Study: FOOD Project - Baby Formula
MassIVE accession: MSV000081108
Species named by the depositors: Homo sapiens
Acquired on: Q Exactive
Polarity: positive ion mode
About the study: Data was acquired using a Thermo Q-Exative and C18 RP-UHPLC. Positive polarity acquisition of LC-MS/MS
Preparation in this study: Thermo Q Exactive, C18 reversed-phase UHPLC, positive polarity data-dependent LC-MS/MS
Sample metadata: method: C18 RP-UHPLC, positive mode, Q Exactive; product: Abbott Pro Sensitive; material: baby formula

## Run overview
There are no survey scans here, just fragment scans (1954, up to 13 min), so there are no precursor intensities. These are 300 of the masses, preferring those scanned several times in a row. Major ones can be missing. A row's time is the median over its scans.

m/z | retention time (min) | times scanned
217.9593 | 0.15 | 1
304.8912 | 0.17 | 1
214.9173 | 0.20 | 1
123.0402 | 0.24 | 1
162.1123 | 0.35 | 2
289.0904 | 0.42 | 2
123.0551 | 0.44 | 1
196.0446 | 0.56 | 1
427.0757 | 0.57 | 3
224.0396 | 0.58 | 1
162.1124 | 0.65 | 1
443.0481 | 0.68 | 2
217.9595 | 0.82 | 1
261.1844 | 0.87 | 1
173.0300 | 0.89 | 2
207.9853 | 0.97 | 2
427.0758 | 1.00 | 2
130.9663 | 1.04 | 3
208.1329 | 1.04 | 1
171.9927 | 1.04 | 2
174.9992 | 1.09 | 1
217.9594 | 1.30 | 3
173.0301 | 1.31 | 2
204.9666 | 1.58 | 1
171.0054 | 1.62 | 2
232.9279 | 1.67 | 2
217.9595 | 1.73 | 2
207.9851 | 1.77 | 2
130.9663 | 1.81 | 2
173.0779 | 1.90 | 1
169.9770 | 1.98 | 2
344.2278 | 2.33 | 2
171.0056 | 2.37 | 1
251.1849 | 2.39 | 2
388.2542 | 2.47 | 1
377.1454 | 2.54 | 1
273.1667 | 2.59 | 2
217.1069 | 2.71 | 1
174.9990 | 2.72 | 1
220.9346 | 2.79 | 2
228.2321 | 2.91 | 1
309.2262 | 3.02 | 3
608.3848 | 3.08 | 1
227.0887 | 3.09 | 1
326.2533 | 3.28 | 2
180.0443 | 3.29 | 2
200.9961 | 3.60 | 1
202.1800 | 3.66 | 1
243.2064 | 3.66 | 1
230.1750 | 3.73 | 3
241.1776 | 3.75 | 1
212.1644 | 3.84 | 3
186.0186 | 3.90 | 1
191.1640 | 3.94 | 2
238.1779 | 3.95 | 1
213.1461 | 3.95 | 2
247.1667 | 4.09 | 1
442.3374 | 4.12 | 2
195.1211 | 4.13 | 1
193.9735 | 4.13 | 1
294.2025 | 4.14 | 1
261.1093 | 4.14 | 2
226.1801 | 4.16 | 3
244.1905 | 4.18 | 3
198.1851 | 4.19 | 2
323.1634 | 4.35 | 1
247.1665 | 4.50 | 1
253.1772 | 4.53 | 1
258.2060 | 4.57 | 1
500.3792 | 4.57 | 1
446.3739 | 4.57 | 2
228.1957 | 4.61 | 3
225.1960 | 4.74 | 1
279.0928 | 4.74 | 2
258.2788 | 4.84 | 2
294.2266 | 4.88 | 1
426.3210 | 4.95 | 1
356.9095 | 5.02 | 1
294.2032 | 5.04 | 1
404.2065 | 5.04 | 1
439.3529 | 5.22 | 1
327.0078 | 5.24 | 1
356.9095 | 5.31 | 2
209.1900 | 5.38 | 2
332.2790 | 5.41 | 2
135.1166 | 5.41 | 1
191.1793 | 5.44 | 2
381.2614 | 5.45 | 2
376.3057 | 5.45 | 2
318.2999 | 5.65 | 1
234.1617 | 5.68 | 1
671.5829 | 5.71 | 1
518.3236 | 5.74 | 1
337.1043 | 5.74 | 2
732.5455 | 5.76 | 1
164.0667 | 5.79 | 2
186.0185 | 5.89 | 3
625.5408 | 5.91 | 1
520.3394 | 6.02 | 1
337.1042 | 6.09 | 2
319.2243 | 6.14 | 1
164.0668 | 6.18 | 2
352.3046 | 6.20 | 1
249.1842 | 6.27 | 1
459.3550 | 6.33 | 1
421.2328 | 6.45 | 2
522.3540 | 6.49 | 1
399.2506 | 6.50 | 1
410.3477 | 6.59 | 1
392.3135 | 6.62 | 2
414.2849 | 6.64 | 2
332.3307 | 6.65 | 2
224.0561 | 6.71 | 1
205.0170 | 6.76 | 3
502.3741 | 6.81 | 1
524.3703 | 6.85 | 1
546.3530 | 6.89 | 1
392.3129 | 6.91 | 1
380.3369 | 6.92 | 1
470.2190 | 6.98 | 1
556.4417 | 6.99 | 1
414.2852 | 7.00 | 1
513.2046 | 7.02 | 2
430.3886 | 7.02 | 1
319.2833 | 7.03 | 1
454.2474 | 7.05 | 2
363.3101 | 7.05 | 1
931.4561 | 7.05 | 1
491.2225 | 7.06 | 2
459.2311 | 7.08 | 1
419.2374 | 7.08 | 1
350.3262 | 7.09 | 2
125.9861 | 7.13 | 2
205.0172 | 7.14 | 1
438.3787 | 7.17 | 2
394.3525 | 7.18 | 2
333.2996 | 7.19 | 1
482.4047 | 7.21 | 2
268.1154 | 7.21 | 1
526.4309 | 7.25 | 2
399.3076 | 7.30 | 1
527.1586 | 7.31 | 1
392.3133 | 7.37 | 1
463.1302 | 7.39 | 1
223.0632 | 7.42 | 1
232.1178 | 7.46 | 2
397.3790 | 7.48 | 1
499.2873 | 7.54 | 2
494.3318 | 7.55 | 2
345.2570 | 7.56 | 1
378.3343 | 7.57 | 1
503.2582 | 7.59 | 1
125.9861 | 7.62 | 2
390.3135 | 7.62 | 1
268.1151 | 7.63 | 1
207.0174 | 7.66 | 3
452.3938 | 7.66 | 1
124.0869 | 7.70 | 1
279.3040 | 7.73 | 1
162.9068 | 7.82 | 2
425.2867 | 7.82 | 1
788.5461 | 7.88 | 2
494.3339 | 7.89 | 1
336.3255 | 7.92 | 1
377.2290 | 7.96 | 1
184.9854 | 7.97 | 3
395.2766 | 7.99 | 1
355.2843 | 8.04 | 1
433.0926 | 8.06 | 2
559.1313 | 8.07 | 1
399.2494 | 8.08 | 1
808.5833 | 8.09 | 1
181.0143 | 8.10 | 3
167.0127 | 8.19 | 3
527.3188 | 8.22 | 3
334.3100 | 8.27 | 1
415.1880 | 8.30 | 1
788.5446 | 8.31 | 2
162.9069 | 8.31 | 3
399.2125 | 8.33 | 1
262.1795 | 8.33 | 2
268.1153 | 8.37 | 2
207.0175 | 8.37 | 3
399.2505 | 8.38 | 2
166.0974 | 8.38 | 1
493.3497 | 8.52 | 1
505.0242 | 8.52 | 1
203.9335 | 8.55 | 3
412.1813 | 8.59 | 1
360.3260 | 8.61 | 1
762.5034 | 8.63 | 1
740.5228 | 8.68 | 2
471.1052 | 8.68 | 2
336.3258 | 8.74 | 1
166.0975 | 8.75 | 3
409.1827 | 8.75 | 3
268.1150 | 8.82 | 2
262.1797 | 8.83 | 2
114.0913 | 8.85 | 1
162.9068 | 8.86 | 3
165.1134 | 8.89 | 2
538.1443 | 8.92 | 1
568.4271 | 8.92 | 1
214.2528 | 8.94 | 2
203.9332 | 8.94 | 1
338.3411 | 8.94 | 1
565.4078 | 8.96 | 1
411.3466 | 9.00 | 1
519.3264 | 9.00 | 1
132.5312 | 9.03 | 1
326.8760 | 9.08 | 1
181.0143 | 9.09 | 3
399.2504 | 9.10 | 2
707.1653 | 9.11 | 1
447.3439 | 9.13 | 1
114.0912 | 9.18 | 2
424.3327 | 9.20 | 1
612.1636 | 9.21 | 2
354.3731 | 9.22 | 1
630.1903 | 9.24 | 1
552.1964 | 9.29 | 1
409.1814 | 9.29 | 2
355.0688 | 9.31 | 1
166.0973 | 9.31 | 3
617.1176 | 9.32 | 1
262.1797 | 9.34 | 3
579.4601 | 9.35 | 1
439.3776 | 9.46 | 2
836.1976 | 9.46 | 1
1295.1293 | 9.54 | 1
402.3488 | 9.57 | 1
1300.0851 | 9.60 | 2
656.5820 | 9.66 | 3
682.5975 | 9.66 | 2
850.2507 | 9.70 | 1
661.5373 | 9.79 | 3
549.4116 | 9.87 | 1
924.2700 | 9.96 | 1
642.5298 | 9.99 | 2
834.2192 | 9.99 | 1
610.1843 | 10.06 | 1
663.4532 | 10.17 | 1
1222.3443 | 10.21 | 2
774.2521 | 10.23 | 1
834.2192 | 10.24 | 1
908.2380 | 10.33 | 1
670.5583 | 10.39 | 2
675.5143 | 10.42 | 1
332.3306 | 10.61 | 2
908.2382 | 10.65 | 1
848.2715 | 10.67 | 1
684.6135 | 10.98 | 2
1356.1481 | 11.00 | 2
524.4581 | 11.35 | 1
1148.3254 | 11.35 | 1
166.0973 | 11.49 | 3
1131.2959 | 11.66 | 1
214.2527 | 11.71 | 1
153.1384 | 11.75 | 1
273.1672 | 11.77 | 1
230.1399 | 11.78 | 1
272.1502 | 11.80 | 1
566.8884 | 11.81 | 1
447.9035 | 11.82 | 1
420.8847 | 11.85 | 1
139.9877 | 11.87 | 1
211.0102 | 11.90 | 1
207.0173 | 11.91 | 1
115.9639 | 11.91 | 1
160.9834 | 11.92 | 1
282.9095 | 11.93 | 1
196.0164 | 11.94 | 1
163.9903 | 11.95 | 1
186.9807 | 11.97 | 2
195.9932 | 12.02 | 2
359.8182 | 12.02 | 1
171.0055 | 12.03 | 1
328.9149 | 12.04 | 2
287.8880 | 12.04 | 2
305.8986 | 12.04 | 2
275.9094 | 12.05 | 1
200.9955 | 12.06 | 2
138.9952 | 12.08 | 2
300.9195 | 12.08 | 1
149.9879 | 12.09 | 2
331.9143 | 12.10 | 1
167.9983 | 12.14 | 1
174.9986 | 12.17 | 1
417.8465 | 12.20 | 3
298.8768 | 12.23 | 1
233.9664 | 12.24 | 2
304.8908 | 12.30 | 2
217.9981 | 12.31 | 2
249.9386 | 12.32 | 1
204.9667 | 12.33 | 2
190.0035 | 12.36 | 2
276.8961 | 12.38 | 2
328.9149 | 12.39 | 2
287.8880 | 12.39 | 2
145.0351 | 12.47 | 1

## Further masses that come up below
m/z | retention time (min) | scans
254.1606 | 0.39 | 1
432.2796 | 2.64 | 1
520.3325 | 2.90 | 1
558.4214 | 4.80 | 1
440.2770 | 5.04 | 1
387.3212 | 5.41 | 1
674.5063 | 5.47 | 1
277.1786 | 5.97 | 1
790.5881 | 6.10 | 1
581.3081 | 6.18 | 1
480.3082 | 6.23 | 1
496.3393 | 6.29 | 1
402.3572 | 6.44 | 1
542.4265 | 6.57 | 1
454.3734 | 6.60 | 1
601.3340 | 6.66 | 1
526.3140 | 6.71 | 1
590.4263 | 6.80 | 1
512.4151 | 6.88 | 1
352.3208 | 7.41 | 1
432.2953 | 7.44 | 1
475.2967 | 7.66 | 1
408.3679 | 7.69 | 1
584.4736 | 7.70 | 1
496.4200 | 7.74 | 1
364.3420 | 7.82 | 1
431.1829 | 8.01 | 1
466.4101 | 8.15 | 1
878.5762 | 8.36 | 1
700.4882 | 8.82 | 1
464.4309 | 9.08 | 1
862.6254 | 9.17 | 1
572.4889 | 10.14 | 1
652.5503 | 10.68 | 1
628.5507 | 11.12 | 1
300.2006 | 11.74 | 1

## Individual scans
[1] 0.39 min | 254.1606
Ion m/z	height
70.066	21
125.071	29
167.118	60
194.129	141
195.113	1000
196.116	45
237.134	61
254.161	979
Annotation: [M+H]+ of C11H19N5O2; a weak lead is Verpacamide A, NC(N)=NCCCC1NC(=O)C2CCCN2C1=O or something close to it. Class: Carboxylic acids and derivatives.
Peaks:
- 254.161: precursor
- 237.134: C11H17N4O2+ (NH3 lost)
- 195.113: C10H15N2O2+ (CH5N3 lost)
- 194.129: C10H16N3O+ (CH4N2O lost)
- 167.118: C9H15N2O+ (C2H5N3O lost)

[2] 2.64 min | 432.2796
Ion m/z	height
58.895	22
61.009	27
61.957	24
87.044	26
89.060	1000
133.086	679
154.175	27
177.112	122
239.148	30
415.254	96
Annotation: Likely Nonaethylene glycol, OCCOCCOCCOCCOCCOCCOCCOCCOCCO (C18H38O10, [M+NH4]+). Class: Organooxygen compounds.
Peaks:
- 415.254: C18H39O10+ (NH3 lost)
- 177.112: C8H17O4+ (piece *CCOCCOCCOCCO)
- 133.086: C6H13O3+ (piece *CCOCCOCCO)
- 89.060: C4H9O2+ (piece *CCOCCO)
Ranked candidates for C18H38O10 [M+NH4]+:
- Nonaethylene glycol, OCCOCCOCCOCCOCCOCCOCCOCCOCCO, p=88%
- not listed, p=12%

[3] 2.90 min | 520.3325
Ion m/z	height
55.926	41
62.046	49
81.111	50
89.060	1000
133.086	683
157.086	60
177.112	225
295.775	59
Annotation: [M+NH4]+ of C22H46O12: undecaethylene glycol, OCCOCCOCCOCCOCCOCCOCCOCCOCCOCCOCCO. Class: Organooxygen compounds.
Peaks:
- 177.112: C8H17O4+ (piece *CCOCCOCCOCCO)
- 157.086: C8H13O3+
- 133.086: C6H13O3+ (piece *CCOCCOCCO)
- 89.060: C4H9O2+ (piece *CCOCCO)
Ranked candidates for C22H46O12 [M+NH4]+:
- undecaethylene glycol, OCCOCCOCCOCCOCCOCCOCCOCCOCCOCCOCCO, p=94%
- not listed, p=6%

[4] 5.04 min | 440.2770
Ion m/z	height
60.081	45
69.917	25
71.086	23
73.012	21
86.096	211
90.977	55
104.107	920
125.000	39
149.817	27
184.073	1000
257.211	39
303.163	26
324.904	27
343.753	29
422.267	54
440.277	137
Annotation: [M+H]+ of LPC 12:0, C20H42NO7P (rule-based lipid annotation). Branching and the place of the chain on the backbone are not determined.
Peaks:
- 440.277: precursor
- 422.267: C20H41NO6P+ (H2O lost)
- 184.073: C5H15NO4P+
- 104.107: C5H14NO+
- 86.096: C5H12N+
- 60.081: C3H10N+

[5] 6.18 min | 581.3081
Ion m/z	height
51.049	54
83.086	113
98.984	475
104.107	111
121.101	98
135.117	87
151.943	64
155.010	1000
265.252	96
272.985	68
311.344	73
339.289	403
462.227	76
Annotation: Tentatively the lipid LPI 18:1 (C27H51O12P, [M+H-H2O]+).
Peaks:
- 339.289: C21H39O3+
- 265.252: C18H33O+
- 155.010: C3H8O5P+
- 135.117: C10H15+
- 121.101: C9H13+
- 98.984: H4O4P+
- 83.086: C6H11+

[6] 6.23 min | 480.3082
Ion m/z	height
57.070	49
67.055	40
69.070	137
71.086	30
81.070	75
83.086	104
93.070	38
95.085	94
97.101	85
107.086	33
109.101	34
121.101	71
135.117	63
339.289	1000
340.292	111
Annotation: Lipid: LPE 18:1 (C23H46NO7P, [M+H]+).
Peaks:
- 339.289: C21H39O3+
- 135.117: C10H15+
- 121.101: C9H13+
- 97.101: C7H13+
- 95.085: C7H11+
- 83.086: C6H11+
- 81.070: C6H9+
- 69.070: C5H9+
- 57.070: C4H9+

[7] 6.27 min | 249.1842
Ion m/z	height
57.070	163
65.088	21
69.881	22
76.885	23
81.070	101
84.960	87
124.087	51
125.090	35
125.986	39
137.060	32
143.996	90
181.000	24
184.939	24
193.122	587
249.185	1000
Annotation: Tentatively 3',5'-Bis(tert-butyl)-4'-hydroxyacetophenone, CC(=O)c1cc(C(C)(C)C)c(O)c(C(C)(C)C)c1 (C16H24O2, [M+H]+).
Peaks:
- 249.185: precursor
- 193.122: C12H17O2+ (C4H8 lost)
- 137.060: C8H9O2+
- 81.070: C6H9+
- 57.070: C4H9+
Ranked candidates for C16H24O2 [M+H]+:
- 3',5'-Bis(tert-butyl)-4'-hydroxyacetophenone, CC(=O)c1cc(C(C)(C)C)c(O)c(C(C)(C)C)c1, p=60%
- not listed, p=40%

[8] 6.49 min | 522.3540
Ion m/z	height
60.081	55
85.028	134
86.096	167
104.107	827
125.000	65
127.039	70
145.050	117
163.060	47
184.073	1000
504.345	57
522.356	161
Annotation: Lipid: LPC 18:1 (C26H52NO7P, [M+H]+). The chain is known only by its carbons and double bonds.
Peaks:
- 522.356: precursor
- 504.345: C26H51NO6P+ (H2O lost)
- 184.073: C5H15NO4P+
- 145.050: C6H9O4+
- 127.039: C6H7O3+
- 125.000: C2H6O4P+
- 104.107: C5H14NO+
- 86.096: C5H12N+
- 85.028: C4H5O2+
- 60.081: C3H10N+

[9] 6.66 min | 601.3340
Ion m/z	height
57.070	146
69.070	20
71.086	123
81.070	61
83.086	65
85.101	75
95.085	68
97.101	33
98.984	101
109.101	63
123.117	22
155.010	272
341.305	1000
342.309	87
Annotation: Probably LPI 18:0, C27H53O12P, as [M+H]+.
Peaks:
- 341.305: C21H41O3+
- 155.010: C3H8O5P+
- 109.101: C8H13+
- 98.984: H4O4P+
- 95.085: C7H11+
- 85.101: C6H13+
- 83.086: C6H11+
- 81.070: C6H9+
- 71.086: C5H11+
- 57.070: C4H9+

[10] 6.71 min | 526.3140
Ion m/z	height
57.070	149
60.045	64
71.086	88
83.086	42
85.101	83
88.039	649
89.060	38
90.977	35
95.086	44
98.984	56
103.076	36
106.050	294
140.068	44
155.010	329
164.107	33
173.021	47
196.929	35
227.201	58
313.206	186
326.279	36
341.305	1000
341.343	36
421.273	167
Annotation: Tentatively the lipid LPS 18:0 (C24H48NO9P, [M+H]+).
Peaks:
- 421.273: C21H42O6P+
- 341.305: C21H41O3+
- 227.201: C14H27O2+
- 173.021: C3H10O6P+
- 155.010: C3H8O5P+
- 106.050: C3H8NO3+
- 98.984: H4O4P+
- 95.086: C7H11+
- 88.039: C3H6NO2+
- 85.101: C6H13+
- 83.086: C6H11+
- 71.086: C5H11+
- 60.045: C2H6NO+
- 57.070: C4H9+

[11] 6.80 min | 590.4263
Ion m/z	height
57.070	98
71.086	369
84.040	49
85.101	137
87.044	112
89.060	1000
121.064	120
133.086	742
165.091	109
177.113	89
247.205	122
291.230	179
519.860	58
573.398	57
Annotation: [M+NH4]+ of C31H56O9; a weak lead is CCCCCCCCCc1ccc(OCCOCCOCCOCCOCCOCCOCCOCCO)cc1 or something close to it. Class: Phenol ethers.
Peaks:
- 573.398: C31H57O9+ (NH3 lost)
- 247.205: C17H27O+
- 165.091: C10H13O2+
- 121.064: C8H9O+
- 87.044: C4H7O2+
- 85.101: C6H13+
- 71.086: C5H11+
- 57.070: C4H9+
Ranked candidates for C31H56O9 [M+NH4]+:
- CCCCCCCCCc1ccc(OCCOCCOCCOCCOCCOCCOCCOCCO)cc1, p=42%
- CCCCCCC(C)(C)c1ccc(OCCOCCOCCOCCOCCOCCOCCOCCO)cc1, p=7%
- CCC(C)CCC(CC)c1ccc(OCCOCCOCCOCCOCCOCCOCCOCCO)cc1, p=3%
- not listed, p=48%

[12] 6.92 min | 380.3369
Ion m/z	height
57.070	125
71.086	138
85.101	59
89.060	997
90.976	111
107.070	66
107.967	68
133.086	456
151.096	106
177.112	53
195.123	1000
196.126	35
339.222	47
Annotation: [M+NH4]+ of C20H42O5; a weak lead is 3,6,9,12-Tetraoxatetracosan-1-ol, CCCCCCCCCCCCOCCOCCOCCOCCO or something close to it. Class: Organooxygen compounds.
Peaks:
- 195.123: C8H19O5+
- 151.096: C6H15O4+
- 107.070: C4H11O3+
- 85.101: C6H13+
- 71.086: C5H11+
- 57.070: C4H9+

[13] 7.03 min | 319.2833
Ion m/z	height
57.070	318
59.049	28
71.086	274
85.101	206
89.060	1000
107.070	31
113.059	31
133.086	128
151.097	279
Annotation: [M+H]+ of Triethylene Glycol Monododecyl Ether (C18H38O4); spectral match. CCCCCCCCCCCCOCCOCCOCCO The spectrum does not place double bonds or branches.
Peaks:
- 151.097: C6H15O4+
- 107.070: C4H11O3+
- 85.101: C6H13+
- 71.086: C5H11+
- 57.070: C4H9+

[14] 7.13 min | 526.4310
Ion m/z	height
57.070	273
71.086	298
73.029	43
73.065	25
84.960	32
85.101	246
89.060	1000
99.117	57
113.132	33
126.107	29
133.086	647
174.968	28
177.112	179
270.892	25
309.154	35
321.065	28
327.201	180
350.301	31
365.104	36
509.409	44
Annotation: [M+NH4]+ of C27H56O8; a weak lead is CCCCCCCCCCCCCOCCOCCOCCOCCOCCOCCOCCO or something close to it. Class: Organooxygen compounds.
Peaks:
- 327.201: C14H31O8+
- 99.117: C7H15+
- 85.101: C6H13+
- 73.029: C3H5O2+
- 71.086: C5H11+
- 57.070: C4H9+

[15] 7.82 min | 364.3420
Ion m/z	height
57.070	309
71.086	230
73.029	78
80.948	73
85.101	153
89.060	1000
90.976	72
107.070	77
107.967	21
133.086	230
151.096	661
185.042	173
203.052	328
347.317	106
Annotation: [M+NH4]+ of C20H42O4; a weak lead is 2-[2-(2-tetradecoxyethoxy)ethoxy]ethanol, CCCCCCCCCCCCCCOCCOCCOCCO or something close to it.
Peaks:
- 347.317: C20H43O4+ (NH3 lost)
- 151.096: C6H15O4+
- 107.070: C4H11O3+
- 85.101: C6H13+
- 73.029: C3H5O2+
- 71.086: C5H11+
- 57.070: C4H9+

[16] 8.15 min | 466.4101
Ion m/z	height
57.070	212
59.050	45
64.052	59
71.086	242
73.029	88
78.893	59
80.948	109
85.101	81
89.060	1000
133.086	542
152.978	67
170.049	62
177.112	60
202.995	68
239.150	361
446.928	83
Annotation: [M+NH4]+ of C25H52O6; a weak lead is CCCCCCCCCCCCCCCOCCOCCOCCOCCOCCO or something close to it. Class: Organooxygen compounds.
Peaks:
- 239.150: C10H23O6+
- 85.101: C6H13+
- 73.029: C3H5O2+
- 71.086: C5H11+
- 59.050: C3H7O+
- 57.070: C4H9+

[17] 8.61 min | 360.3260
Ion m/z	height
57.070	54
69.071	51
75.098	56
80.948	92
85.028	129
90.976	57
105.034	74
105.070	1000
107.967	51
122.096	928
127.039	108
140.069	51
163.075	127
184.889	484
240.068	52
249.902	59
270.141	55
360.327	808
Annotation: [M+H]+ of C24H41NO; a weak lead is C16 0 N-Acyl 2-phenylethylamine, CCCCCCCCCCCCCCCC(=O)NCCc1ccccc1 or something close to it. Class: Fatty Acyls.
Peaks:
- 360.327: precursor
- 122.096: C8H12N+
- 105.070: C8H9+
- 105.034: C7H5O+
- 69.071: C5H9+
- 57.070: C4H9+

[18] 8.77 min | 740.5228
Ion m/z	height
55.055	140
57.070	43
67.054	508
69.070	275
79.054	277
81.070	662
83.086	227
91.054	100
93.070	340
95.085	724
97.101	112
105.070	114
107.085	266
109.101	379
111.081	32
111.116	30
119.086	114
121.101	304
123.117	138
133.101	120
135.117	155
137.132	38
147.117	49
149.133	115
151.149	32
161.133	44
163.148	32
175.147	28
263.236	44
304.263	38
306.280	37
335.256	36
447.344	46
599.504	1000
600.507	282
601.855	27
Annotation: [M+H]+ of PE 36:4, C41H74NO8P (rule-based lipid annotation).
Peaks:
- 599.504: C39H67O4+
- 263.236: C18H31O+
- 161.133: C12H17+
- 149.133: C11H17+
- 147.117: C11H15+
- 135.117: C10H15+
- 133.101: C10H13+
- 123.117: C9H15+
- 121.101: C9H13+
- 119.086: C9H11+
- 109.101: C8H13+
- 107.085: C8H11+
- 105.070: C8H9+
- 97.101: C7H13+
- 95.085: C7H11+
- 93.070: C7H9+
- 91.054: C7H7+
- 83.086: C6H11+
- 81.070: C6H9+
- 79.054: C6H7+
- 69.070: C5H9+
- 67.054: C5H7+
- 57.070: C4H9+
- 55.055: C4H7+

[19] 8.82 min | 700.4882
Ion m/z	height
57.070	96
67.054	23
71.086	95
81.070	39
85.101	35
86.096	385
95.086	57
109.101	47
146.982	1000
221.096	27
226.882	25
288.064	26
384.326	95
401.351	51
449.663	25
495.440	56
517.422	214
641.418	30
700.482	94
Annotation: [M+Na]+ of PC 28:0, C36H72NO8P.
Peaks:
- 700.482: precursor
- 517.422: C31H58NaO4+
- 384.326: C26H42NO+
- 146.982: C2H5NaO4P+
- 109.101: C8H13+
- 95.086: C7H11+
- 86.096: C5H12N+
- 71.086: C5H11+
- 57.070: C4H9+

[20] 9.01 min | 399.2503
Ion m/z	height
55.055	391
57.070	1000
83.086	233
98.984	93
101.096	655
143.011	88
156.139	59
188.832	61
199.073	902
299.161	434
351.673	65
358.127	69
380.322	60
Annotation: Likely Tri(butoxyethyl)phosphate, CCCCOCCOP(=O)(OCCOCCCC)OCCOCCCC (C18H39O7P, [M+H]+). Class: Organic phosphoric acids and derivatives.
Peaks:
- 299.161: C12H28O6P+ (piece *OP(=O)(OCCOCCCC)OCCOCCCC)
- 199.073: C6H16O5P+
- 143.011: C2H8O5P+
- 101.096: C6H13O+ (piece *CCOCCCC)
- 98.984: H4O4P+
- 83.086: C6H11+
- 57.070: C4H9+ (piece *CCCC)
- 55.055: C4H7+
Ranked candidates for C18H39O7P [M+H]+:
- Tri(butoxyethyl)phosphate, CCCCOCCOP(=O)(OCCOCCCC)OCCOCCCC, p=79%
- not listed, p=21%

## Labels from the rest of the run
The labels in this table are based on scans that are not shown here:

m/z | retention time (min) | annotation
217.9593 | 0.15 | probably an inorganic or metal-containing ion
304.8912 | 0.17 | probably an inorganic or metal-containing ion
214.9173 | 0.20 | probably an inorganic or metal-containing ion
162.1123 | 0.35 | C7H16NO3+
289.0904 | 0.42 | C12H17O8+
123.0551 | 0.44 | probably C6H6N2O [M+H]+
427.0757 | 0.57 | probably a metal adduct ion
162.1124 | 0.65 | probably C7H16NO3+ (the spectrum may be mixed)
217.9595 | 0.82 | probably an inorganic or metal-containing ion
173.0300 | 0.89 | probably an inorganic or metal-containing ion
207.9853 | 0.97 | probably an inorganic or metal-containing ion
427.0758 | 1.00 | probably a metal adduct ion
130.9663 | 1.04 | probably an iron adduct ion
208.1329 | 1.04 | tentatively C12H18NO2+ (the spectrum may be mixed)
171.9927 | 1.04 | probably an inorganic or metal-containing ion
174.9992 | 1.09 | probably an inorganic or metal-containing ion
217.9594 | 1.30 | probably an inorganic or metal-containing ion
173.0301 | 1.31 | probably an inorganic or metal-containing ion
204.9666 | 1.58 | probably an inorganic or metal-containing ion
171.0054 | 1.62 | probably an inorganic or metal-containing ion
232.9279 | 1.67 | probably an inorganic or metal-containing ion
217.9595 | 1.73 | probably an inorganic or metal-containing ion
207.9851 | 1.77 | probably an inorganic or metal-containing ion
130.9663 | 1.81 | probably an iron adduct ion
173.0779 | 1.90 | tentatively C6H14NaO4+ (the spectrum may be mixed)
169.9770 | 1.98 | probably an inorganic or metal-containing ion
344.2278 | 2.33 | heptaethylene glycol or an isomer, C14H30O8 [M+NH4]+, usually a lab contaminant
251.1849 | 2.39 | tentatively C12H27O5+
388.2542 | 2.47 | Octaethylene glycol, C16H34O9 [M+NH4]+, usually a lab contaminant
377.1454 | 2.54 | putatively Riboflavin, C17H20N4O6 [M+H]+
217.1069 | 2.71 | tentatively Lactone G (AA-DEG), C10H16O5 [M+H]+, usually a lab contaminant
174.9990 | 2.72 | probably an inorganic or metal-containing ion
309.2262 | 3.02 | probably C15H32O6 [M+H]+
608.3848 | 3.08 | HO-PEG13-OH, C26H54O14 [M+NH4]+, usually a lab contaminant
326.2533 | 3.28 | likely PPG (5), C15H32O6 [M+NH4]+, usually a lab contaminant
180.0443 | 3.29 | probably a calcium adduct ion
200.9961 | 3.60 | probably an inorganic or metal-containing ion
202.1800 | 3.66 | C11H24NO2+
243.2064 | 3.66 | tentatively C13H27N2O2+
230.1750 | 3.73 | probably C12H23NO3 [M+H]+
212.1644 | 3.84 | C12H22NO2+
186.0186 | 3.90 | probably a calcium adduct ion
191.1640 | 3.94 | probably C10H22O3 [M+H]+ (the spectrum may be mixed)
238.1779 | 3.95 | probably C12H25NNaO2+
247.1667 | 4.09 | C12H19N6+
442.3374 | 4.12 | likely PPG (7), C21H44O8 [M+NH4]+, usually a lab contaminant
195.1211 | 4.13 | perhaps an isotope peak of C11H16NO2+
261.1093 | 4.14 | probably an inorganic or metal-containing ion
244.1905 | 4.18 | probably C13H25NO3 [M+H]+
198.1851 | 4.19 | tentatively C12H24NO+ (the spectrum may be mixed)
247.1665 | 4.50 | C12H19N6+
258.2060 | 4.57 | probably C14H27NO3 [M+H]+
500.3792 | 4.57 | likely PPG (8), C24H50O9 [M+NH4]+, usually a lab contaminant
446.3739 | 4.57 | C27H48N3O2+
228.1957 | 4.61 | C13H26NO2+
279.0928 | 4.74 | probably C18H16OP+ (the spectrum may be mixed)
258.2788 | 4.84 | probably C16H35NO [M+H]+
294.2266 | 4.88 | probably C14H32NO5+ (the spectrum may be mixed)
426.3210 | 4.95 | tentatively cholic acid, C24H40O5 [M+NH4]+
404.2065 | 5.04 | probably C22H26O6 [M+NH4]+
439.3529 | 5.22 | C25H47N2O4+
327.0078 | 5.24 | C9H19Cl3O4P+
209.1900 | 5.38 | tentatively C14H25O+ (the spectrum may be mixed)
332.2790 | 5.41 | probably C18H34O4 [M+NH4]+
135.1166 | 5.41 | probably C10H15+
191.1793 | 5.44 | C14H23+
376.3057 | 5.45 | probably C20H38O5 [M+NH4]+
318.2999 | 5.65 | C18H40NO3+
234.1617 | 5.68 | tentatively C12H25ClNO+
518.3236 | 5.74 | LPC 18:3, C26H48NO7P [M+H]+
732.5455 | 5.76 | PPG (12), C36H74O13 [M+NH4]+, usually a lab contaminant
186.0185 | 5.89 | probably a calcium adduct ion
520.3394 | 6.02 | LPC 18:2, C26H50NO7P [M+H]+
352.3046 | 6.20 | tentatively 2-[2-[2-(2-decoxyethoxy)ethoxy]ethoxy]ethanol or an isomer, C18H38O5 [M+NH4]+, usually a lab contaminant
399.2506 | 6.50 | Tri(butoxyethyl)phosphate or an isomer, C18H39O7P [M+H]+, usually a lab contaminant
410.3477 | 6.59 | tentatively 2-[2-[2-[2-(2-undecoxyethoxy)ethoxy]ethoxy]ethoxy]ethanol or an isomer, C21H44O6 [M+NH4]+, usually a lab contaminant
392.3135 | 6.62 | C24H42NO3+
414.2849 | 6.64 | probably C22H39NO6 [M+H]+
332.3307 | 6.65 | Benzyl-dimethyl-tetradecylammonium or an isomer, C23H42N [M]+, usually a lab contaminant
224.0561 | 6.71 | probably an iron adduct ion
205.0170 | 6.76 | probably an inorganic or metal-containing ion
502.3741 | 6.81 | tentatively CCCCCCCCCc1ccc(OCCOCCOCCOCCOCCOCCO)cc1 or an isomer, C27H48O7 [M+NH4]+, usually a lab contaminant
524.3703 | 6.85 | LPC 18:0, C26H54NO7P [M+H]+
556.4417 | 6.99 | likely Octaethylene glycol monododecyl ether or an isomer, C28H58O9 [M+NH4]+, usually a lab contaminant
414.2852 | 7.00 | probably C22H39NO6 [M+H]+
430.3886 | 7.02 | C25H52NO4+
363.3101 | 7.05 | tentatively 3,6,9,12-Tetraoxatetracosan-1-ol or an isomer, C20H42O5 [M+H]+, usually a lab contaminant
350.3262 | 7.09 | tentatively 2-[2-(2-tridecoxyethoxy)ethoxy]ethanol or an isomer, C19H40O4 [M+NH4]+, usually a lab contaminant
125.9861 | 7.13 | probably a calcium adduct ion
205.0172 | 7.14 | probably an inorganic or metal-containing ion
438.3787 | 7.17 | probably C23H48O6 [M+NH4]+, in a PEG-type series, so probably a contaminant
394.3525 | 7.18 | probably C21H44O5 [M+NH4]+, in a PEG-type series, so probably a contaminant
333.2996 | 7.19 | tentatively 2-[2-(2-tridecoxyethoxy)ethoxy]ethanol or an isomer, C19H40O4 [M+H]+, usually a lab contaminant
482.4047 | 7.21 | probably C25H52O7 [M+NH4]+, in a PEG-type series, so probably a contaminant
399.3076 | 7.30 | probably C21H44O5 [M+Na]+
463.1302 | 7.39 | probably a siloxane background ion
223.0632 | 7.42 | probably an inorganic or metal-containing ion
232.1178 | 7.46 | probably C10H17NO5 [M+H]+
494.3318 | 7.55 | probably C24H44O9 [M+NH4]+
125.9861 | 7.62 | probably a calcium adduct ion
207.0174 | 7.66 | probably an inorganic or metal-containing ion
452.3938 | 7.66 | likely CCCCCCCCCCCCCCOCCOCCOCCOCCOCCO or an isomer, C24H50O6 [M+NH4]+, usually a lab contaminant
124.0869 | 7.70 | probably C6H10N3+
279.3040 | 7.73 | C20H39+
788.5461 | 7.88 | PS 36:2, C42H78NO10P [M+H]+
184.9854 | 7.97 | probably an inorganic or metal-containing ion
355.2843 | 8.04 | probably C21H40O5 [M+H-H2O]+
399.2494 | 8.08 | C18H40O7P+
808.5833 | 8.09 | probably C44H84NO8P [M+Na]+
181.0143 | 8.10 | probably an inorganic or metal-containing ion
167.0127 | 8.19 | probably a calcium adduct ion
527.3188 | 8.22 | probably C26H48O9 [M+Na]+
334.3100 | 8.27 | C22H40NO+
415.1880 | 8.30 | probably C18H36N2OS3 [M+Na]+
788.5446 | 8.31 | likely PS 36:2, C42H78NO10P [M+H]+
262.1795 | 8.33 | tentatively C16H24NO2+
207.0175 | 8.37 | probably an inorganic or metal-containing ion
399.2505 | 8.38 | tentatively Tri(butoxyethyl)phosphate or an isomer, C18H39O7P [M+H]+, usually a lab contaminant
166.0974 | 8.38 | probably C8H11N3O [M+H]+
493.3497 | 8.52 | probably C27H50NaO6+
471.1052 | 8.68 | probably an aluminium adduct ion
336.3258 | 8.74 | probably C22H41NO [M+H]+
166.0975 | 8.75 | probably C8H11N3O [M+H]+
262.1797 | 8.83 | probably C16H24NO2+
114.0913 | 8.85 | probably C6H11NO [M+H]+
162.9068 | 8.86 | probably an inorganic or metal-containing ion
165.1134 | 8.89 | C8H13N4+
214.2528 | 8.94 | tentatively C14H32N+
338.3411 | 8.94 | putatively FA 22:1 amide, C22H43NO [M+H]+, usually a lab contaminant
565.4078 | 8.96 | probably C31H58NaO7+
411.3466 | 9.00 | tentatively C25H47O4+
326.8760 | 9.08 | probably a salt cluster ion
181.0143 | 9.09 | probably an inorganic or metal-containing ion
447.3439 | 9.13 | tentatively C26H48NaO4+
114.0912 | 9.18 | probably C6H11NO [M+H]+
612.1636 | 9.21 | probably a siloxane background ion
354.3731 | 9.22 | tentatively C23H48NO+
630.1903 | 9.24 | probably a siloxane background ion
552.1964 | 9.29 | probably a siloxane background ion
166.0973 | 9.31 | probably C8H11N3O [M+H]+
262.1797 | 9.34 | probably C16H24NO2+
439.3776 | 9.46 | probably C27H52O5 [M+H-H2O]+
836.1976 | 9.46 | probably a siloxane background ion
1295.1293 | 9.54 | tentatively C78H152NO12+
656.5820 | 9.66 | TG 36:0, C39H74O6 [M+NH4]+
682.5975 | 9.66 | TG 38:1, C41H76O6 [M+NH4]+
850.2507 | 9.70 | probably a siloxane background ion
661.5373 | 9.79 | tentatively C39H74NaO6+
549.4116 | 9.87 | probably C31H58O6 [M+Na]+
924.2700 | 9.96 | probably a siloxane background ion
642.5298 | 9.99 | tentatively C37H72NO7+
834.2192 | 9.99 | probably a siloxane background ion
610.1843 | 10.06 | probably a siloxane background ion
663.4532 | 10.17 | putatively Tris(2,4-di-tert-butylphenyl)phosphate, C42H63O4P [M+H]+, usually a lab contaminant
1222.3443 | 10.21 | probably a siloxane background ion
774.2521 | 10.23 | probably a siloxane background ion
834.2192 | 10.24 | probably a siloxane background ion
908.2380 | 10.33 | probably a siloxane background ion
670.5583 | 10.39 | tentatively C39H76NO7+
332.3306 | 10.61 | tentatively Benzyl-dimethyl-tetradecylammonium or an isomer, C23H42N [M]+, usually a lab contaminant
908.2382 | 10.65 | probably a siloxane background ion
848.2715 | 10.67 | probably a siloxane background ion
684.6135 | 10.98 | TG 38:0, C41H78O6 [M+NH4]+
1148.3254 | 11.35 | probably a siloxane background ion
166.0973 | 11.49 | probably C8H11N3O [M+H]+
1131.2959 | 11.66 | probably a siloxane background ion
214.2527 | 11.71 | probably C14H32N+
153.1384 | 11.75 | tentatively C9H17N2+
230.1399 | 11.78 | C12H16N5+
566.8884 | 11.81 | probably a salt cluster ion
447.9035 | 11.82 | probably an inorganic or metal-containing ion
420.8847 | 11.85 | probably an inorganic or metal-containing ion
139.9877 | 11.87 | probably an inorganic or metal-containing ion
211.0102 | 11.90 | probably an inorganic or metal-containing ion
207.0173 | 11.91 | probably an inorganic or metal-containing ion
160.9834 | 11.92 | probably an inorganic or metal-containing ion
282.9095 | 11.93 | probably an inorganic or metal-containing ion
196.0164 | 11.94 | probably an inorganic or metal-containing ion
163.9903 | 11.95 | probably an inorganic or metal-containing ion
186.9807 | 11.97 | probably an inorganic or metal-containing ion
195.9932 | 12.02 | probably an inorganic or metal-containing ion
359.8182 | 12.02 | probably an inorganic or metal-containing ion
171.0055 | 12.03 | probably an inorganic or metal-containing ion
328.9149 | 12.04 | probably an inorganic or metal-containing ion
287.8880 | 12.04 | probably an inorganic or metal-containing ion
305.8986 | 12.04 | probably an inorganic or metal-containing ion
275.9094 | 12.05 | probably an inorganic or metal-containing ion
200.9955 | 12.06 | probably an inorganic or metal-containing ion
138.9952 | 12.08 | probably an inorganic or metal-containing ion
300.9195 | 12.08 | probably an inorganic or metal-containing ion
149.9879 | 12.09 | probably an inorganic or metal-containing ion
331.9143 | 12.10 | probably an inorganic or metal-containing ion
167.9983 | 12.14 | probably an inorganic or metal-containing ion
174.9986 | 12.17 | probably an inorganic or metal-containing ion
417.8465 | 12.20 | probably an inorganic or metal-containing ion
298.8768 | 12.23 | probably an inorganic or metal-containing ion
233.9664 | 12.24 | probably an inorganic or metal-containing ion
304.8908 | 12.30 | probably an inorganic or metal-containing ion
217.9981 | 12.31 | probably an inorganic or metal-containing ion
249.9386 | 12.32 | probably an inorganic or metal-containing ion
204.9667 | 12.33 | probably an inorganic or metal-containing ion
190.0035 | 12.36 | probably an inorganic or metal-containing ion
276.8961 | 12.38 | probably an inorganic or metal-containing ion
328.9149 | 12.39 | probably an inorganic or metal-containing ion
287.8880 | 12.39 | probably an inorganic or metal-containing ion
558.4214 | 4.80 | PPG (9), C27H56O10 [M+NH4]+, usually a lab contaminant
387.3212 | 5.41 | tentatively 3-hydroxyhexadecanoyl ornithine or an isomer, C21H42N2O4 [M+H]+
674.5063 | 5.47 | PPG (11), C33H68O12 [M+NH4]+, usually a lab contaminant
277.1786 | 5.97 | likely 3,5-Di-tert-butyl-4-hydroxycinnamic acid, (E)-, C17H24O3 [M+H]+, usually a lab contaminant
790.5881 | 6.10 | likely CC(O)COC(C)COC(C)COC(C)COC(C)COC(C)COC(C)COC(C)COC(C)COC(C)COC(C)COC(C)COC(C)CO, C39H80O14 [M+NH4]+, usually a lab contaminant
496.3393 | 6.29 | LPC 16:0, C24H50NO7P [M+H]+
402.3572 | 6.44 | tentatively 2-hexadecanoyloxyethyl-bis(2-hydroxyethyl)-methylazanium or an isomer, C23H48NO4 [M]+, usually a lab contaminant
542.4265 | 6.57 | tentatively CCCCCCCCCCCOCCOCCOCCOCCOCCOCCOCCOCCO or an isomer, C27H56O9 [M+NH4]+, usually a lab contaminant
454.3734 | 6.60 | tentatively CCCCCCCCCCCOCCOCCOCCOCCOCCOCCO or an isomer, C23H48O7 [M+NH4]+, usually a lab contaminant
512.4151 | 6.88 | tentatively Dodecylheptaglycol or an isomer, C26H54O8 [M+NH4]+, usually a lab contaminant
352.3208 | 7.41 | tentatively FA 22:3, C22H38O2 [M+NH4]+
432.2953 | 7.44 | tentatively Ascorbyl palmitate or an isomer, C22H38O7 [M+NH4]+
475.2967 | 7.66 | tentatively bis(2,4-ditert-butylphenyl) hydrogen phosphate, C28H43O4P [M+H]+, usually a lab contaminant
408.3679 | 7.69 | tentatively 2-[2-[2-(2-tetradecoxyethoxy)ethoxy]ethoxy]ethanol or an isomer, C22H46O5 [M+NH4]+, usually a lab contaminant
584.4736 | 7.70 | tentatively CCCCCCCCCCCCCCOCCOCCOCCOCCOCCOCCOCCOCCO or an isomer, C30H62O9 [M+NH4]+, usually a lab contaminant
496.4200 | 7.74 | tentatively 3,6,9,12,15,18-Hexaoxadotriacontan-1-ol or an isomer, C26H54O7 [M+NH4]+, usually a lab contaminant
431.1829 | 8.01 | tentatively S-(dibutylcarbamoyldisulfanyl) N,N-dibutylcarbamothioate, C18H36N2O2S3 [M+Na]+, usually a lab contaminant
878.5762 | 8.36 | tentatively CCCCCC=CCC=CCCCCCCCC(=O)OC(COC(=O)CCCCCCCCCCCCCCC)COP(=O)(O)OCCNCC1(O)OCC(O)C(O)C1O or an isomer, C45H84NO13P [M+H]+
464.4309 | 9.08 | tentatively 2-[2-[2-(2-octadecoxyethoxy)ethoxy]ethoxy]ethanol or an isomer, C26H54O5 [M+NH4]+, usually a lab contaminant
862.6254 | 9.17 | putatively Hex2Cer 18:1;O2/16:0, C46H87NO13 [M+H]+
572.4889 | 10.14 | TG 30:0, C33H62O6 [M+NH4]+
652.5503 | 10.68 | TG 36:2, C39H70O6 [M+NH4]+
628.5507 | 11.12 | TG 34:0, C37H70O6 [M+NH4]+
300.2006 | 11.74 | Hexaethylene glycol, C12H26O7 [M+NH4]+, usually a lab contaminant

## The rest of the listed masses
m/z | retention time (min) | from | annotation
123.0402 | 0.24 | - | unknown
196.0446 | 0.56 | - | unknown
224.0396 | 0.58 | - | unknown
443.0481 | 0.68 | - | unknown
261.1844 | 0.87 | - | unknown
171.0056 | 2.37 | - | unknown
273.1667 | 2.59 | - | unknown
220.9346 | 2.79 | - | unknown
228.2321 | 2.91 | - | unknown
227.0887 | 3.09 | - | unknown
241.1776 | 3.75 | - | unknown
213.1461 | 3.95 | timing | probably [M+Na]+ of the molecule that gives 191.1640 (C10H22O3)
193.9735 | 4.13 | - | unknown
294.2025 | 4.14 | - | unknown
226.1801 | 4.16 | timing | probably [M+H-H2O]+ of the molecule that gives 244.1905 (C13H25NO3)
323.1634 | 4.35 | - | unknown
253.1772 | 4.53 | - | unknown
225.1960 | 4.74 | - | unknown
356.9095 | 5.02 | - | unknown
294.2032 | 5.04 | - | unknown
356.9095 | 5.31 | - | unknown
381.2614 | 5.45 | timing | probably [M+Na]+ of the molecule that gives 376.3057 (C20H38O5)
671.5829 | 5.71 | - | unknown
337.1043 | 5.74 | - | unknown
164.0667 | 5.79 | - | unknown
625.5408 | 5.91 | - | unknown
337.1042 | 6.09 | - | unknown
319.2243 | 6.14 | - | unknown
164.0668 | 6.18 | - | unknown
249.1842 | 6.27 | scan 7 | tentatively 3',5'-Bis(tert-butyl)-4'-hydroxyacetophenone, C16H24O2 [M+H]+, usually a lab contaminant
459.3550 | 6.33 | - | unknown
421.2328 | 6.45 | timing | probably [M+Na]+ of the molecule that gives 399.2506 (Tri(butoxyethyl)phosphate or an isomer), usually a lab contaminant
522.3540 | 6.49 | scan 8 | LPC 18:1, C26H52NO7P [M+H]+
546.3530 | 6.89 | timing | probably [M+Na]+ of the molecule that gives 524.3703 (LPC 18:0)
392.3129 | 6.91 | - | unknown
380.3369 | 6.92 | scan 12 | tentatively 3,6,9,12-Tetraoxatetracosan-1-ol or an isomer, C20H42O5 [M+NH4]+, usually a lab contaminant
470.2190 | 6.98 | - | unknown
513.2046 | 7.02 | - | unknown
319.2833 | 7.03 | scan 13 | putatively Triethylene Glycol Monododecyl Ether or an isomer, C18H38O4 [M+H]+, usually a lab contaminant
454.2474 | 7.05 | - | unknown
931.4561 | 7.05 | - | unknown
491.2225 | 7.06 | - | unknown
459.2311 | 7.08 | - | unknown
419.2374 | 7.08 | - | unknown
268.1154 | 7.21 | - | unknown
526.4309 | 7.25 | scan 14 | tentatively CCCCCCCCCCCCCOCCOCCOCCOCCOCCOCCOCCO or an isomer, C27H56O8 [M+NH4]+, usually a lab contaminant
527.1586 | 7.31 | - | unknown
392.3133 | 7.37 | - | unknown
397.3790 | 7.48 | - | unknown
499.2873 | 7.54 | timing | probably [M+Na]+ of the molecule that gives 494.3318 (C24H44O9)
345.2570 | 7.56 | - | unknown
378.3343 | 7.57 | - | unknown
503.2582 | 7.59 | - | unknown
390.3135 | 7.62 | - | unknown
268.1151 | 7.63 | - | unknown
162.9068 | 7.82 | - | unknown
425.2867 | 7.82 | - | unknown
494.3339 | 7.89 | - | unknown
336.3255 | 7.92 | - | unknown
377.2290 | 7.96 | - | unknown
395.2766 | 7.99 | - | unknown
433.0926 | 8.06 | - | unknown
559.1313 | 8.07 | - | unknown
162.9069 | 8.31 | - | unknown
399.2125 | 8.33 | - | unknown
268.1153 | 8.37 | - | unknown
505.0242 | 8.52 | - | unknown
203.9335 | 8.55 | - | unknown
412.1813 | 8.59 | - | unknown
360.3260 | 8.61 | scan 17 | tentatively C16 0 N-Acyl 2-phenylethylamine or an isomer, C24H41NO [M+H]+
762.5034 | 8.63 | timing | probably [M+Na]+ of the molecule that gives 740.5228 (PE 36:4)
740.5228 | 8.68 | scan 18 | PE 36:4, C41H74NO8P [M+H]+
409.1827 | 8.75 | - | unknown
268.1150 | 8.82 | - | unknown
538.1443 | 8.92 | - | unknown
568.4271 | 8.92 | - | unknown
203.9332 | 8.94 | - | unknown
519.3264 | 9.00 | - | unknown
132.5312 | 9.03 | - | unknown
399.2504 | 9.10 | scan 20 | likely Tri(butoxyethyl)phosphate, C18H39O7P [M+H]+, usually a lab contaminant
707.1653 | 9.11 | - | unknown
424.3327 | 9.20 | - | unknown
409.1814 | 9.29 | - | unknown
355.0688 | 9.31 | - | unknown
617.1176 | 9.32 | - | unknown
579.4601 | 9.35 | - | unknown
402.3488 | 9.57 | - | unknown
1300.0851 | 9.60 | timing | probably [2M+Na]+ of the molecule that gives 656.5820 (TG 36:0)
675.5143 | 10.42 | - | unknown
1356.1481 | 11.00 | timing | probably [2M+Na]+ of the molecule that gives 684.6135 (TG 38:0)
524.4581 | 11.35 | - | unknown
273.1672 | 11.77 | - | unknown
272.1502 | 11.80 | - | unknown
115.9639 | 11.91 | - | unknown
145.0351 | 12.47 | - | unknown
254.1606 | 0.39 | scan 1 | tentatively Verpacamide A or an isomer, C11H19N5O2 [M+H]+
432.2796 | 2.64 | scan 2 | likely Nonaethylene glycol, C18H38O10 [M+NH4]+, usually a lab contaminant
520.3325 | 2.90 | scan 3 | undecaethylene glycol, C22H46O12 [M+NH4]+, usually a lab contaminant
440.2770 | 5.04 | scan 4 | LPC 12:0, C20H42NO7P [M+H]+
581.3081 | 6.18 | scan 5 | tentatively LPI 18:1, C27H51O12P [M+H-H2O]+
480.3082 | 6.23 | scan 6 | LPE 18:1, C23H46NO7P [M+H]+
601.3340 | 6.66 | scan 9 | likely LPI 18:0, C27H53O12P [M+H]+
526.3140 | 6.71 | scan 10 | tentatively LPS 18:0, C24H48NO9P [M+H]+
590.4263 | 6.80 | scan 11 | tentatively CCCCCCCCCc1ccc(OCCOCCOCCOCCOCCOCCOCCOCCO)cc1 or an isomer, C31H56O9 [M+NH4]+, usually a lab contaminant
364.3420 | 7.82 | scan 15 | tentatively 2-[2-(2-tetradecoxyethoxy)ethoxy]ethanol or an isomer, C20H42O4 [M+NH4]+, usually a lab contaminant
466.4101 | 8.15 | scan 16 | tentatively CCCCCCCCCCCCCCCOCCOCCOCCOCCOCCO or an isomer, C25H52O6 [M+NH4]+, usually a lab contaminant
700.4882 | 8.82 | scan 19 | PC 28:0, C36H72NO8P [M+Na]+

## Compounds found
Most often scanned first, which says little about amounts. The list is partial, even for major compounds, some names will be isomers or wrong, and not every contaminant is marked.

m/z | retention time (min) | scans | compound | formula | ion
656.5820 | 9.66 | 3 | TG 36:0 | C39H74O6 | [M+NH4]+
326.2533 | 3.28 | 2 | likely PPG (5), usually a lab contaminant | C15H32O6 | [M+NH4]+
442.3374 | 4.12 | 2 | likely PPG (7), usually a lab contaminant | C21H44O8 | [M+NH4]+
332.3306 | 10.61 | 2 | tentatively Benzyl-dimethyl-tetradecylammonium or an isomer, usually a lab contaminant | C23H42N | [M]+
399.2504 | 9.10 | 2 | likely Tri(butoxyethyl)phosphate, usually a lab contaminant | C18H39O7P | [M+H]+
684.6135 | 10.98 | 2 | TG 38:0 | C41H78O6 | [M+NH4]+
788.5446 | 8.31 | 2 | likely PS 36:2 | C42H78NO10P | [M+H]+
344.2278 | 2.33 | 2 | heptaethylene glycol or an isomer, usually a lab contaminant | C14H30O8 | [M+NH4]+
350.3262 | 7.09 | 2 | tentatively 2-[2-(2-tridecoxyethoxy)ethoxy]ethanol or an isomer, usually a lab contaminant | C19H40O4 | [M+NH4]+
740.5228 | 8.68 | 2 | PE 36:4 | C41H74NO8P | [M+H]+
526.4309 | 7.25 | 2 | tentatively CCCCCCCCCCCCCOCCOCCOCCOCCOCCOCCOCCO or an isomer, usually a lab contaminant | C27H56O8 | [M+NH4]+
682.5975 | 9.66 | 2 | TG 38:1 | C41H76O6 | [M+NH4]+
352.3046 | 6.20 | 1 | tentatively 2-[2-[2-(2-decoxyethoxy)ethoxy]ethoxy]ethanol or an isomer, usually a lab contaminant | C18H38O5 | [M+NH4]+
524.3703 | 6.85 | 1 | LPC 18:0 | C26H54NO7P | [M+H]+
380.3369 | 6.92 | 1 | tentatively 3,6,9,12-Tetraoxatetracosan-1-ol or an isomer, usually a lab contaminant | C20H42O5 | [M+NH4]+
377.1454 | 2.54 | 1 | putatively Riboflavin | C17H20N4O6 | [M+H]+
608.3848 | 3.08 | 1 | HO-PEG13-OH, usually a lab contaminant | C26H54O14 | [M+NH4]+
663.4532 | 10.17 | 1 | putatively Tris(2,4-di-tert-butylphenyl)phosphate, usually a lab contaminant | C42H63O4P | [M+H]+
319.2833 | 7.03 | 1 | putatively Triethylene Glycol Monododecyl Ether or an isomer, usually a lab contaminant | C18H38O4 | [M+H]+
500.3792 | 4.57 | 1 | likely PPG (8), usually a lab contaminant | C24H50O9 | [M+NH4]+
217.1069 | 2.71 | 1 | tentatively Lactone G (AA-DEG), usually a lab contaminant | C10H16O5 | [M+H]+
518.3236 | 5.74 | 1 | LPC 18:3 | C26H48NO7P | [M+H]+
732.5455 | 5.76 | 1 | PPG (12), usually a lab contaminant | C36H74O13 | [M+NH4]+
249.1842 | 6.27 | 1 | tentatively 3',5'-Bis(tert-butyl)-4'-hydroxyacetophenone, usually a lab contaminant | C16H24O2 | [M+H]+
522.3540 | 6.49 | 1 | LPC 18:1 | C26H52NO7P | [M+H]+
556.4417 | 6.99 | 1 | likely Octaethylene glycol monododecyl ether or an isomer, usually a lab contaminant | C28H58O9 | [M+NH4]+
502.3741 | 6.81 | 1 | tentatively CCCCCCCCCc1ccc(OCCOCCOCCOCCOCCOCCO)cc1 or an isomer, usually a lab contaminant | C27H48O7 | [M+NH4]+
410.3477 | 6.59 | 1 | tentatively 2-[2-[2-[2-(2-undecoxyethoxy)ethoxy]ethoxy]ethoxy]ethanol or an isomer, usually a lab contaminant | C21H44O6 | [M+NH4]+
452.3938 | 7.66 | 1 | likely CCCCCCCCCCCCCCOCCOCCOCCOCCOCCO or an isomer, usually a lab contaminant | C24H50O6 | [M+NH4]+
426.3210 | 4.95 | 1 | tentatively cholic acid | C24H40O5 | [M+NH4]+
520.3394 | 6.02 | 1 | LPC 18:2 | C26H50NO7P | [M+H]+
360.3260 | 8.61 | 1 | tentatively C16 0 N-Acyl 2-phenylethylamine or an isomer | C24H41NO | [M+H]+
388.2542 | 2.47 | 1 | Octaethylene glycol, usually a lab contaminant | C16H34O9 | [M+NH4]+
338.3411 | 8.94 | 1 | putatively FA 22:1 amide, usually a lab contaminant | C22H43NO | [M+H]+
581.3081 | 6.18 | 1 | tentatively LPI 18:1 | C27H51O12P | [M+H-H2O]+
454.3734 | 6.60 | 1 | tentatively CCCCCCCCCCCOCCOCCOCCOCCOCCOCCO or an isomer, usually a lab contaminant | C23H48O7 | [M+NH4]+
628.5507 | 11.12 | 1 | TG 34:0 | C37H70O6 | [M+NH4]+
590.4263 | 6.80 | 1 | tentatively CCCCCCCCCc1ccc(OCCOCCOCCOCCOCCOCCOCCOCCO)cc1 or an isomer, usually a lab contaminant | C31H56O9 | [M+NH4]+
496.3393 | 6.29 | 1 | LPC 16:0 | C24H50NO7P | [M+H]+
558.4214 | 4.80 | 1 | PPG (9), usually a lab contaminant | C27H56O10 | [M+NH4]+
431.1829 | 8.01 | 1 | tentatively S-(dibutylcarbamoyldisulfanyl) N,N-dibutylcarbamothioate, usually a lab contaminant | C18H36N2O2S3 | [M+Na]+
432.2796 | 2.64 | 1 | likely Nonaethylene glycol, usually a lab contaminant | C18H38O10 | [M+NH4]+
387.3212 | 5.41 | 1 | tentatively 3-hydroxyhexadecanoyl ornithine or an isomer | C21H42N2O4 | [M+H]+
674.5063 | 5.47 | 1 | PPG (11), usually a lab contaminant | C33H68O12 | [M+NH4]+
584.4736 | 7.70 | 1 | tentatively CCCCCCCCCCCCCCOCCOCCOCCOCCOCCOCCOCCOCCO or an isomer, usually a lab contaminant | C30H62O9 | [M+NH4]+
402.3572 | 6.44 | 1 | tentatively 2-hexadecanoyloxyethyl-bis(2-hydroxyethyl)-methylazanium or an isomer, usually a lab contaminant | C23H48NO4 | [M]+
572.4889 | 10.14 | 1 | TG 30:0 | C33H62O6 | [M+NH4]+
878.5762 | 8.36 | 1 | tentatively CCCCCC=CCC=CCCCCCCCC(=O)OC(COC(=O)CCCCCCCCCCCCCCC)COP(=O)(O)OCCNCC1(O)OCC(O)C(O)C1O or an isomer | C45H84NO13P | [M+H]+
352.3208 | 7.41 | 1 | tentatively FA 22:3 | C22H38O2 | [M+NH4]+
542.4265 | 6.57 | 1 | tentatively CCCCCCCCCCCOCCOCCOCCOCCOCCOCCOCCOCCO or an isomer, usually a lab contaminant | C27H56O9 | [M+NH4]+
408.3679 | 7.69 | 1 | tentatively 2-[2-[2-(2-tetradecoxyethoxy)ethoxy]ethoxy]ethanol or an isomer, usually a lab contaminant | C22H46O5 | [M+NH4]+
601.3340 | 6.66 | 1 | likely LPI 18:0 | C27H53O12P | [M+H]+
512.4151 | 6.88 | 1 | tentatively Dodecylheptaglycol or an isomer, usually a lab contaminant | C26H54O8 | [M+NH4]+
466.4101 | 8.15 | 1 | tentatively CCCCCCCCCCCCCCCOCCOCCOCCOCCOCCO or an isomer, usually a lab contaminant | C25H52O6 | [M+NH4]+
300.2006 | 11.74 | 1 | Hexaethylene glycol, usually a lab contaminant | C12H26O7 | [M+NH4]+
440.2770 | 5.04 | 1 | LPC 12:0 | C20H42NO7P | [M+H]+
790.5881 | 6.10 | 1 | likely CC(O)COC(C)COC(C)COC(C)COC(C)COC(C)COC(C)COC(C)COC(C)COC(C)COC(C)COC(C)COC(C)CO, usually a lab contaminant | C39H80O14 | [M+NH4]+
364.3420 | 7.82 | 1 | tentatively 2-[2-(2-tetradecoxyethoxy)ethoxy]ethanol or an isomer, usually a lab contaminant | C20H42O4 | [M+NH4]+
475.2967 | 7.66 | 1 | tentatively bis(2,4-ditert-butylphenyl) hydrogen phosphate, usually a lab contaminant | C28H43O4P | [M+H]+
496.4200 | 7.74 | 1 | tentatively 3,6,9,12,15,18-Hexaoxadotriacontan-1-ol or an isomer, usually a lab contaminant | C26H54O7 | [M+NH4]+
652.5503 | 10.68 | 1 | TG 36:2 | C39H70O6 | [M+NH4]+
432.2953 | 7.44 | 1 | tentatively Ascorbyl palmitate or an isomer | C22H38O7 | [M+NH4]+
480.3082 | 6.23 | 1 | LPE 18:1 | C23H46NO7P | [M+H]+
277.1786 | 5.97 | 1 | likely 3,5-Di-tert-butyl-4-hydroxycinnamic acid, (E)-, usually a lab contaminant | C17H24O3 | [M+H]+
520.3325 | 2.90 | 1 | undecaethylene glycol, usually a lab contaminant | C22H46O12 | [M+NH4]+
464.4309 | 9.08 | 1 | tentatively 2-[2-[2-(2-octadecoxyethoxy)ethoxy]ethoxy]ethanol or an isomer, usually a lab contaminant | C26H54O5 | [M+NH4]+
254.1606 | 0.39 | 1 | tentatively Verpacamide A or an isomer | C11H19N5O2 | [M+H]+
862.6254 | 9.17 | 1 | putatively Hex2Cer 18:1;O2/16:0 | C46H87NO13 | [M+H]+
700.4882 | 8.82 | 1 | PC 28:0 | C36H72NO8P | [M+Na]+
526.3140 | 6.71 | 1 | tentatively LPS 18:0 | C24H48NO9P | [M+H]+